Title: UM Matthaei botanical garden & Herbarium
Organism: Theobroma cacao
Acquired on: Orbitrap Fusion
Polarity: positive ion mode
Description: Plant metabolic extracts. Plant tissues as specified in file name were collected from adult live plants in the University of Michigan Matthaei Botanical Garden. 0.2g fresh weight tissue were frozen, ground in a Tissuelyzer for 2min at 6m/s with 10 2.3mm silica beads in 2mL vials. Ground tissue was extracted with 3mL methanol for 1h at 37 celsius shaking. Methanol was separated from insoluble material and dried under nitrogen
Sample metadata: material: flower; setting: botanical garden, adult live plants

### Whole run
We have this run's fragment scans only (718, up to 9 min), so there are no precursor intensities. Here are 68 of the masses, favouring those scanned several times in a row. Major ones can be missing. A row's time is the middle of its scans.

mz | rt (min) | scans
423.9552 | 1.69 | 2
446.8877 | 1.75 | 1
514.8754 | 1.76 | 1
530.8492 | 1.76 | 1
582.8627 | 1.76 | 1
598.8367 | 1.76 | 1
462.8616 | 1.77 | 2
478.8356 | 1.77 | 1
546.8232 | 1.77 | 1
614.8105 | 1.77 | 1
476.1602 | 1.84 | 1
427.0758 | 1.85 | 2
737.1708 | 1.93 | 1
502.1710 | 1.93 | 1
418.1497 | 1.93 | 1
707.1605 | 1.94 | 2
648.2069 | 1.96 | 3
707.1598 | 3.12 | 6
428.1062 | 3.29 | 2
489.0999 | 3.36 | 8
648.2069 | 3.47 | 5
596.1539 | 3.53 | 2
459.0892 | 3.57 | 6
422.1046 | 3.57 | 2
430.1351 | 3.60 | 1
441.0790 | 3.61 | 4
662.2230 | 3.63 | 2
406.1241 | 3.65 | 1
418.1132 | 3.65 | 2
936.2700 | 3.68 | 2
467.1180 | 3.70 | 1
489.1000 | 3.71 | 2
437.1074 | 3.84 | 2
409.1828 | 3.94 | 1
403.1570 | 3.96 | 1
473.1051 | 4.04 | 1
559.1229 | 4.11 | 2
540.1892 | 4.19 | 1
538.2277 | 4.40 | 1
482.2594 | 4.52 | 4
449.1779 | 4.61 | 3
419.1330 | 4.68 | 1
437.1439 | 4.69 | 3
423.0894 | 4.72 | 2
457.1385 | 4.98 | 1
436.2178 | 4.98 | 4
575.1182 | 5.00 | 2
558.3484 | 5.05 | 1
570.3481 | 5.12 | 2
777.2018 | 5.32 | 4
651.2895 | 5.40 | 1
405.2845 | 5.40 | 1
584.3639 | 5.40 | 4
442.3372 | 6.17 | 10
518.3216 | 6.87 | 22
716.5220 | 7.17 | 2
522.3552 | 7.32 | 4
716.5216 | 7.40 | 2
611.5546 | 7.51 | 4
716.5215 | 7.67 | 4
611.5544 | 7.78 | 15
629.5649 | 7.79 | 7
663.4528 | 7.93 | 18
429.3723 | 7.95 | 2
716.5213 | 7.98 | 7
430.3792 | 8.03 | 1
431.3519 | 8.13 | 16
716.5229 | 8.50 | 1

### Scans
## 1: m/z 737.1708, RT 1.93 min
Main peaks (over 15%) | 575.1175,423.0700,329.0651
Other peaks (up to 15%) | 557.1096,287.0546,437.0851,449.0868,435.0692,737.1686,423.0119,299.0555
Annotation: [M]+ of C36H33O17; a weak lead is OCC1OC(Oc2cc3c(O)cc(O)c(C4c5c(O)cc(O)cc5OC(c5ccc(O)c(O)c5)C4O)c3[o+]c2-c2ccc(O)c(O)c2)C(O)C(O)C1O or something close to it. Estimated probability 0.53.
Peak formulas, by exact mass: 737.1686 C36H33O17+ precursor; 575.1175 C30H23O12+; 557.1096 C30H21O11+; 449.0868 C24H17O9+; 437.0851 C23H17O9+; 435.0692 C23H15O9+; 423.0700 C22H15O9+; 329.0651 C17H13O7+; 287.0546 C15H11O6+

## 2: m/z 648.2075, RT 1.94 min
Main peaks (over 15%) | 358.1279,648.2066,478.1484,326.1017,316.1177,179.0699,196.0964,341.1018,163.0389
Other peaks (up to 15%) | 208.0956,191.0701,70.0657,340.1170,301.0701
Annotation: C34H34NO12+; most likely C34H33NO12 as [M+H]+. No structure assigned. Estimated probability 0.94.
Peak formulas, by exact mass: 648.2066 C34H34NO12+ precursor; 478.1484 C26H24NO8+; 358.1279 C19H20NO6+; 341.1018 C19H17O6+; 340.1170 C19H18NO5+; 326.1017 C18H16NO5+; 316.1177 C17H18NO5+; 301.0701 C16H13O6+; 196.0964 C10H14NO3+; 191.0701 C11H11O3+; 179.0699 C10H11O3+; 163.0389 C9H7O3+; 70.0657 C4H8N+

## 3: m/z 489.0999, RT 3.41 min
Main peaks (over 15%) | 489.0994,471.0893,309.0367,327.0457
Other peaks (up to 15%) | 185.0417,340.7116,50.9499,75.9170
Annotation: C21H22NaO12+; most likely C21H22O12 as [M+Na]+. No structure assigned. Estimated probability 0.98.
Peak formulas, by exact mass: 489.0994 C21H22NaO12+ precursor; 471.0893 C21H20NaO11+; 309.0367 C15H10NaO6+; 185.0417 C6H10NaO5+

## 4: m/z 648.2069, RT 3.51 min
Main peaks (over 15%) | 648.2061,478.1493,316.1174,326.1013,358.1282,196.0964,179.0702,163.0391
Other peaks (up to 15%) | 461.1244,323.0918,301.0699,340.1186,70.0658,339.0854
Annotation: C34H34NO12+; most likely C34H33NO12 as [M+H]+. No structure assigned. Estimated probability 0.92.
Peak formulas, by exact mass: 648.2061 C34H34NO12+ precursor; 478.1493 C26H24NO8+; 461.1244 C26H21O8+; 358.1282 C19H20NO6+; 340.1186 C19H18NO5+; 339.0854 C19H15O6+; 326.1013 C18H16NO5+; 323.0918 C19H15O5+; 316.1174 C17H18NO5+; 301.0699 C16H13O6+; 196.0964 C10H14NO3+; 179.0702 C10H11O3+; 163.0391 C9H7O3+; 70.0658 C4H8N+

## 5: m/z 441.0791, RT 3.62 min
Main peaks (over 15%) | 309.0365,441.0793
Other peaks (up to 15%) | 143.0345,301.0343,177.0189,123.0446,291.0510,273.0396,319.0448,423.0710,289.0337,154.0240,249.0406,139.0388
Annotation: C20H18NaO10+; most likely C20H18O10 as [M+Na]+. No structure assigned. Estimated probability 0.93.
Peak formulas, by exact mass: 441.0793 C20H18NaO10+ precursor; 423.0710 C20H16NaO9+; 319.0448 C15H11O8+; 309.0365 C15H10NaO6+; 301.0343 C15H9O7+; 291.0510 C14H11O7+; 273.0396 C14H9O6+; 177.0189 C9H5O4+; 143.0345 C6H7O4+; 123.0446 C7H7O2+

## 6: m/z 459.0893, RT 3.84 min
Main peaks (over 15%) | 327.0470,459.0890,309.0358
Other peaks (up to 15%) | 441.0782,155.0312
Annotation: C20H20NaO11+; most likely C20H20O11 as [M+Na]+. No structure assigned. Estimated probability 0.94.
Peak formulas, by exact mass: 459.0890 C20H20NaO11+ precursor; 441.0782 C20H18NaO10+; 327.0470 C15H12NaO7+; 309.0358 C15H10NaO6+; 155.0312 C5H8NaO4+

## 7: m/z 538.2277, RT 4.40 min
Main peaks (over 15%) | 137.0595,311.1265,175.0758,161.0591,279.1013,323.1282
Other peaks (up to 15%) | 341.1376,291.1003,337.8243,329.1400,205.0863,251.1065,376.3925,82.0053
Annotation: Formula C26H32O11, ion [M+NH4]+. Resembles Dehydrodiconiferyl alcohol 4-O-beta-D-glucopyranoside (COc1cc(C2Oc3c(OC)cc(C=CCO)cc3C2CO)ccc1OC1OC(CO)C(O)C(O)C1O) but not peak for peak; possibly an isomer. Class: Phenylpropanoids and polyketides / 2-arylbenzofuran flavonoids.
Peak formulas, by exact mass: 341.1376 C20H21O5+; 329.1400 C19H21O5+; 311.1265 C19H19O4+; 279.1013 C18H15O3+; 251.1065 C17H15O2+; 205.0863 C12H13O3+; 175.0758 C11H11O2+; 161.0591 C10H9O2+; 137.0595 C8H9O2+

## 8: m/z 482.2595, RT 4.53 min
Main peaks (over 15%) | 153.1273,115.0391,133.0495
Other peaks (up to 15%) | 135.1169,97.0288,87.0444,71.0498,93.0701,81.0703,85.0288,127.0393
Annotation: C21H40NO11+; most likely C21H36O11 as [M+NH4]+. No structure assigned. Estimated probability 0.98.
Peak formulas, by exact mass: 153.1273 C10H17O+; 135.1169 C10H15+; 133.0495 C5H9O4+; 115.0391 C5H7O3+; 97.0288 C5H5O2+; 87.0444 C4H7O2+
Candidates for C21H36O11 [M+NH4]+, with the chance of each: 13% C=CC1(C)CCC(C(C)(C)OC2OC(COC3OCC(O)(CO)C3O)C(O)C(O)C2O)O1; 4% CC1(C)C2CCC(O)(COC3OC(COC4OCC(O)(CO)C4O)C(O)C(O)C3O)C1C2; 4% CC1(C)OC2(C)CCC1CC2OC1OC(COC2OCC(O)(CO)C2O)C(O)C(O)C1O; 4% Linalool oxide D 3-[apiosyl-(1->6)-glucoside], C=CC1(C)CCC(OC2OC(COC3OCC(O)(CO)C3O)C(O)C(O)C2O)C(C)(C)O1; 75% none of these

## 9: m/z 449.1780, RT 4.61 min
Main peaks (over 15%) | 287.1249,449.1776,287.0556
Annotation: C21H30NaO9+; most likely C21H30O9 as [M+Na]+. No structure assigned. Estimated probability 0.98.
Peak formulas, by exact mass: 449.1776 C21H30NaO9+ precursor; 287.1249 C15H20NaO4+

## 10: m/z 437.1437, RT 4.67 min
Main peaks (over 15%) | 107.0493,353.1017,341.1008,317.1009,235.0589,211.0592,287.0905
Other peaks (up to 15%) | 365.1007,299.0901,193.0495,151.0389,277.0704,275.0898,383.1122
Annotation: [M+H]+ of C21H24O10; probably Nothofagin, O=C(CCc1ccc(O)cc1)c1c(O)cc(O)c(C2OC(CO)C(O)C(O)C2O)c1O or a near isomer. Estimated probability 0.74. Class: Linear 1,3-diarylpropanoids.
Peak formulas, by exact mass: 383.1122 C21H19O7+; 365.1007 C21H17O6+; 353.1017 C20H17O6+; 341.1008 C19H17O6+; 317.1009 C17H17O6+; 299.0901 C17H15O5+; 287.0905 C16H15O5+; 277.0704 C14H13O6+; 211.0592 C10H11O5+; 193.0495 C10H9O4+; 151.0389 C8H7O3+; 107.0493 C7H7O+
Candidates for C21H24O10 [M+H]+, with the chance of each: 47% Nothofagin, O=C(CCc1ccc(O)cc1)c1c(O)cc(O)c(C2OC(CO)C(O)C(O)C2O)c1O; 3% Phloridzin, O=C(CCc1ccc(O)cc1)c1c(O)cc(O)cc1OC1OC(CO)C(O)C(O)C1O; 50% none of these

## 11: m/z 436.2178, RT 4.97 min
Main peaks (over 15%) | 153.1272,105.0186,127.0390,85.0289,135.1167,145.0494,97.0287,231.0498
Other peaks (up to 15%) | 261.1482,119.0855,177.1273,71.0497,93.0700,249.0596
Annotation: C19H34NO10+; most likely C19H30O10 as [M+NH4]+. No structure assigned. Estimated probability 0.99.
Peak formulas, by exact mass: 261.1482 C16H21O3+; 249.0596 C9H13O8+; 231.0498 C9H11O7+; 177.1273 C12H17O+; 153.1272 C10H17O+; 145.0494 C6H9O4+; 135.1167 C10H15+; 127.0390 C6H7O3+; 119.0855 C9H11+; 105.0186 C3H5O4+; 97.0287 C5H5O2+; 93.0700 C7H9+; 85.0289 C4H5O2+; 71.0497 C4H7O+

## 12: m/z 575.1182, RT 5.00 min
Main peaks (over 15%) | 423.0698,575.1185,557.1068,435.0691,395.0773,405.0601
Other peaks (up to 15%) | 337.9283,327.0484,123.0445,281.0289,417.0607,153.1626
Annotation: [M+H]+ of C30H22O12; best candidate, uncertain: O=C1Oc2cc(O)c3c(c2C12c1c(O)cc(O)cc1OC2c1ccc(O)c(O)c1)OC(c1ccc(O)c(O)c1)C(O)C3. Estimated probability 0.52.
Peak formulas, by exact mass: 575.1185 C30H23O12+ precursor; 557.1068 C30H21O11+; 423.0698 C22H15O9+; 417.0607 C23H13O8+; 405.0601 C22H13O8+; 395.0773 C21H15O8+; 281.0289 C12H9O8+; 123.0445 C7H7O2+
Candidates for C30H22O12 [M+H]+, with the chance of each: 52% O=C1Oc2cc(O)c3c(c2C12c1c(O)cc(O)cc1OC2c1ccc(O)c(O)c1)OC(c1ccc(O)c(O)c1)C(O)C3; 3% O=C1Oc2c3c(cc(O)c2C12c1c(O)cc(O)cc1OC2c1ccc(O)c(O)c1)OC(c1ccc(O)c(O)c1)C(O)C3; 45% none of these

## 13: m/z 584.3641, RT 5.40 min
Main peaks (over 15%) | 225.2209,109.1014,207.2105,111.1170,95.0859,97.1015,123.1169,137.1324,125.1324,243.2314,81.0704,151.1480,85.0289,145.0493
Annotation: C27H54NO12+; most likely C27H50O12 as [M+NH4]+. No structure assigned. Estimated probability 0.98.
Peak formulas, by exact mass: 243.2314 C15H31O2+; 225.2209 C15H29O+; 207.2105 C15H27+; 151.1480 C11H19+; 145.0493 C6H9O4+; 137.1324 C10H17+; 125.1324 C9H17+; 123.1169 C9H15+; 111.1170 C8H15+; 109.1014 C8H13+; 97.1015 C7H13+; 95.0859 C7H11+; 85.0289 C4H5O2+; 81.0704 C6H9+

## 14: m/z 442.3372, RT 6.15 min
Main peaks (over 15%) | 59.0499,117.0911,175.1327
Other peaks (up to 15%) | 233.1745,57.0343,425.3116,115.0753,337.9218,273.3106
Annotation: [M+NH4]+ of C21H44O8, probably PPG (7), CC(O)COC(C)COC(C)COC(C)COC(C)COC(C)COC(C)CO. Estimated probability 0.86. Class: Organooxygen compounds.
Peak formulas, by exact mass: 425.3116 C21H45O8+; 233.1745 C12H25O4+; 175.1327 C9H19O3+; 117.0911 C6H13O2+; 115.0753 C6H11O2+; 59.0499 C3H7O+; 57.0343 C3H5O+
Candidates for C21H44O8 [M+NH4]+, with the chance of each: 86% PPG (7), CC(O)COC(C)COC(C)COC(C)COC(C)COC(C)COC(C)CO; 3% CC(O)COCC(C)OCC(C)OCC(C)OCC(C)OCC(C)OCC(C)O; 11% none of these

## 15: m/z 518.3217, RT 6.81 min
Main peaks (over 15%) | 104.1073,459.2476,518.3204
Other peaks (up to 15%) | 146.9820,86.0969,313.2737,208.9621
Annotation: C24H50NO7P, seen as [M+Na]+: LPC 16:0. Compound class: lysophosphatidylcholine.
Peak formulas, by exact mass: 518.3204 C24H50NNaO7P+ precursor; 459.2476 C21H41NaO7P+; 313.2737 C19H37O3+; 146.9820 C2H5NaO4P+; 104.1073 C5H14NO+; 86.0969 C5H12N+

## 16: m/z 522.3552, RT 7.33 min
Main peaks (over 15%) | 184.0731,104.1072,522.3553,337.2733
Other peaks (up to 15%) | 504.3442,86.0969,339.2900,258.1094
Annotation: [M+H]+ of LPC 18:1, C26H52NO7P (rule-based lipid annotation). Double-bond position and branching are not determined.
Peak formulas, by exact mass: 522.3553 C26H53NO7P+ precursor; 504.3442 C26H51NO6P+; 337.2733 C21H37O3+; 184.0731 C5H15NO4P+; 104.1072 C5H14NO+; 86.0969 C5H12N+

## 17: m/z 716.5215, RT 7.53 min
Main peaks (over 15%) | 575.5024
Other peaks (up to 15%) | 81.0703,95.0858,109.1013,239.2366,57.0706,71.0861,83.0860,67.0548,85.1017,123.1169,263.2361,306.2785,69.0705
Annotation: Lipid: PE 34:2 (C39H74NO8P, [M+H]+).
Peak formulas, by exact mass: 575.5024 C37H67O4+; 239.2366 C16H31O+; 123.1169 C9H15+; 109.1013 C8H13+; 95.0858 C7H11+; 85.1017 C6H13+; 83.0860 C6H11+; 81.0703 C6H9+; 71.0861 C5H11+; 67.0548 C5H7+; 57.0706 C4H9+

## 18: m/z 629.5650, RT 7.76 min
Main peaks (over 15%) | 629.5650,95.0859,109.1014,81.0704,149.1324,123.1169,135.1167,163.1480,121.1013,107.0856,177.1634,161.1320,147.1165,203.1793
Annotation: Ion C45H73O+; neutral C45H72O, RDBE 10; structure open.
Peak formulas, by exact mass: 629.5650 C45H73O+ precursor; 203.1793 C15H23+; 177.1634 C13H21+; 163.1480 C12H19+; 161.1320 C12H17+; 149.1324 C11H17+; 147.1165 C11H15+; 135.1167 C10H15+; 123.1169 C9H15+; 121.1013 C9H13+; 109.1014 C8H13+; 107.0856 C8H11+; 95.0859 C7H11+; 81.0704 C6H9+

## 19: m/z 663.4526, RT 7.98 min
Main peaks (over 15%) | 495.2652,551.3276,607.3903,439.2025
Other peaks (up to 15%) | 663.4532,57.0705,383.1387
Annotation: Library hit: Tris(2,4-di-tert-butylphenyl)phosphate; C42H63O4P; [M+H]+; CC(C)(C)c1ccc(OP(=O)(Oc2ccc(C(C)(C)C)cc2C(C)(C)C)Oc2ccc(C(C)(C)C)cc2C(C)(C)C)c(C(C)(C)C)c1. (Organic phosphoric acids and derivatives).
Peak formulas, by exact mass: 663.4532 C42H64O4P+ precursor; 607.3903 C38H56O4P+; 551.3276 C34H48O4P+; 495.2652 C30H40O4P+; 439.2025 C26H32O4P+

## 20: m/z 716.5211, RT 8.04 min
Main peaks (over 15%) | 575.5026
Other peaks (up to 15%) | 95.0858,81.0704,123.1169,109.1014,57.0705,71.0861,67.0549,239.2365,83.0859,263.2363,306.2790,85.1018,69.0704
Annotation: Fragments are those of a phosphatidylethanolamine. Mass fits PE 34:2, C39H74NO8P, as [M+H]+.
Peak formulas, by exact mass: 575.5026 C37H67O4+; 306.2790 C20H36NO+; 263.2363 C18H31O+; 239.2365 C16H31O+; 123.1169 C9H15+; 109.1014 C8H13+; 95.0858 C7H11+; 83.0859 C6H11+; 81.0704 C6H9+; 71.0861 C5H11+; 67.0549 C5H7+; 57.0705 C4H9+

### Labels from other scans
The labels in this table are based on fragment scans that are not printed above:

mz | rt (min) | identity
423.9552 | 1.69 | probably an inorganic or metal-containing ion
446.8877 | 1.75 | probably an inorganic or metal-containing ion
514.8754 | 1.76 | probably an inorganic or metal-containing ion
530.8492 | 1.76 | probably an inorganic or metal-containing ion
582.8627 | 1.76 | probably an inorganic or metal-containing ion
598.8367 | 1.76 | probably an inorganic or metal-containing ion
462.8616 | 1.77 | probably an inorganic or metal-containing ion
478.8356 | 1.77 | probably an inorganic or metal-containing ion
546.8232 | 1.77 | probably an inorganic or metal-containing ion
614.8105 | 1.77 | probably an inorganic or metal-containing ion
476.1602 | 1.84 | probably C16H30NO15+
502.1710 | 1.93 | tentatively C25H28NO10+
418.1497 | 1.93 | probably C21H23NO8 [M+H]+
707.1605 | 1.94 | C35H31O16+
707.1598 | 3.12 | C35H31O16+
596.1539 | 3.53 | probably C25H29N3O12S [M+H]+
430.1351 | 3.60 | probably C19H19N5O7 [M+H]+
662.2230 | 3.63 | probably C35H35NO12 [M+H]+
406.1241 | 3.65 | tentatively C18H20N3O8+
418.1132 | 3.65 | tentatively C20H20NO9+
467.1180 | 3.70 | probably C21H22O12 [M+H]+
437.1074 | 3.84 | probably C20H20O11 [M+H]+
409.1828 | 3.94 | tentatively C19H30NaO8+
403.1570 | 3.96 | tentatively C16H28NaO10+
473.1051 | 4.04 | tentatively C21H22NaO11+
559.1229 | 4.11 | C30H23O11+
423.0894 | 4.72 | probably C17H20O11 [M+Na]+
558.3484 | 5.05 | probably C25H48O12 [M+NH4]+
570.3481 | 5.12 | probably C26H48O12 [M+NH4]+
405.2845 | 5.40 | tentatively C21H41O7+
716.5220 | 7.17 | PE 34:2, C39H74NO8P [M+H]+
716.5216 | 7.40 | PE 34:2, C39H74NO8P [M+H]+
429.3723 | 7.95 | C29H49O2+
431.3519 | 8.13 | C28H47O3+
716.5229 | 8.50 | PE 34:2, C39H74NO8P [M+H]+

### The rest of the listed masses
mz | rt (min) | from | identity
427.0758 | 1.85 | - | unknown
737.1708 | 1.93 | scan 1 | tentatively OCC1OC(Oc2cc3c(O)cc(O)c(C4c5c(O)cc(O)cc5OC(c5ccc(O)c(O)c5)C4O)c3[o+]c2-c2ccc(O)c(O)c2)C(O)C(O)C1O or an isomer, C36H33O17 [M]+
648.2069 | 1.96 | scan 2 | probably C34H33NO12 [M+H]+
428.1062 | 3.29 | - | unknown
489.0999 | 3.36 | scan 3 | probably C21H22O12 [M+Na]+
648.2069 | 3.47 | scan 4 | probably C34H33NO12 [M+H]+
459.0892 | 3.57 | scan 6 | probably C20H20O11 [M+Na]+
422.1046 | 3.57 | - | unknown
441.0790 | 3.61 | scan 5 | probably C20H18O10 [M+Na]+
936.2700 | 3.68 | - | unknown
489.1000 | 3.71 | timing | probably [M+Na]+ of the molecule that gives 467.1180 (C21H22O12)
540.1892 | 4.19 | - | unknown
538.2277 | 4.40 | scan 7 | tentatively Dehydrodiconiferyl alcohol 4-O-beta-D-glucopyranoside or an isomer, C26H32O11 [M+NH4]+
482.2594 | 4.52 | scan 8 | probably C21H36O11 [M+NH4]+
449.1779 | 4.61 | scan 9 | probably C21H30O9 [M+Na]+
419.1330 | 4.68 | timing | probably [M+H-H2O]+ of the molecule that gives 437.1439 (likely Nothofagin or an isomer)
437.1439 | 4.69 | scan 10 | likely Nothofagin or an isomer, C21H24O10 [M+H]+
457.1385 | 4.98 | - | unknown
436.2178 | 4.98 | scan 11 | probably C19H30O10 [M+NH4]+
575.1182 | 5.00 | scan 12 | tentatively O=C1Oc2cc(O)c3c(c2C12c1c(O)cc(O)cc1OC2c1ccc(O)c(O)c1)OC(c1ccc(O)c(O)c1)C(O)C3, C30H22O12 [M+H]+
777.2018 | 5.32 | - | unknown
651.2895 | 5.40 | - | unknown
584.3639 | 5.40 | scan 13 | probably C27H50O12 [M+NH4]+
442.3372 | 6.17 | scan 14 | likely PPG (7), C21H44O8 [M+NH4]+, usually a lab contaminant
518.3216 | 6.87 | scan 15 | putatively LPC 16:0, C24H50NO7P [M+Na]+
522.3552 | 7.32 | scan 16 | LPC 18:1, C26H52NO7P [M+H]+
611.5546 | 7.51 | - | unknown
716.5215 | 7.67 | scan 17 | PE 34:2, C39H74NO8P [M+H]+
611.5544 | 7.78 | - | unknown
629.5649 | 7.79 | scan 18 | C45H73O+
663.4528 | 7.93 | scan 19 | putatively Tris(2,4-di-tert-butylphenyl)phosphate, C42H63O4P [M+H]+, usually a lab contaminant
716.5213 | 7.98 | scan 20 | PE 34:2, C39H74NO8P [M+H]+
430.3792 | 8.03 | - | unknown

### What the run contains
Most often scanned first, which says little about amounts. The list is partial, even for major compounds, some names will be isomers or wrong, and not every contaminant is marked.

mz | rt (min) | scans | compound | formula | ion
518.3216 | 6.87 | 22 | putatively LPC 16:0 | C24H50NO7P | [M+Na]+
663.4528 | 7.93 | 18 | putatively Tris(2,4-di-tert-butylphenyl)phosphate, usually a lab contaminant | C42H63O4P | [M+H]+
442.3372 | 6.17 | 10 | likely PPG (7), usually a lab contaminant | C21H44O8 | [M+NH4]+
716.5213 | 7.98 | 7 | PE 34:2 | C39H74NO8P | [M+H]+
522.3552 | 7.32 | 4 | LPC 18:1 | C26H52NO7P | [M+H]+
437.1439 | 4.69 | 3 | likely Nothofagin or an isomer | C21H24O10 | [M+H]+
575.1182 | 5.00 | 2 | tentatively O=C1Oc2cc(O)c3c(c2C12c1c(O)cc(O)cc1OC2c1ccc(O)c(O)c1)OC(c1ccc(O)c(O)c1)C(O)C3 | C30H22O12 | [M+H]+
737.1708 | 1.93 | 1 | tentatively OCC1OC(Oc2cc3c(O)cc(O)c(C4c5c(O)cc(O)cc5OC(c5ccc(O)c(O)c5)C4O)c3[o+]c2-c2ccc(O)c(O)c2)C(O)C(O)C1O or an isomer | C36H33O17 | [M]+
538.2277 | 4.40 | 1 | tentatively Dehydrodiconiferyl alcohol 4-O-beta-D-glucopyranoside or an isomer | C26H32O11 | [M+NH4]+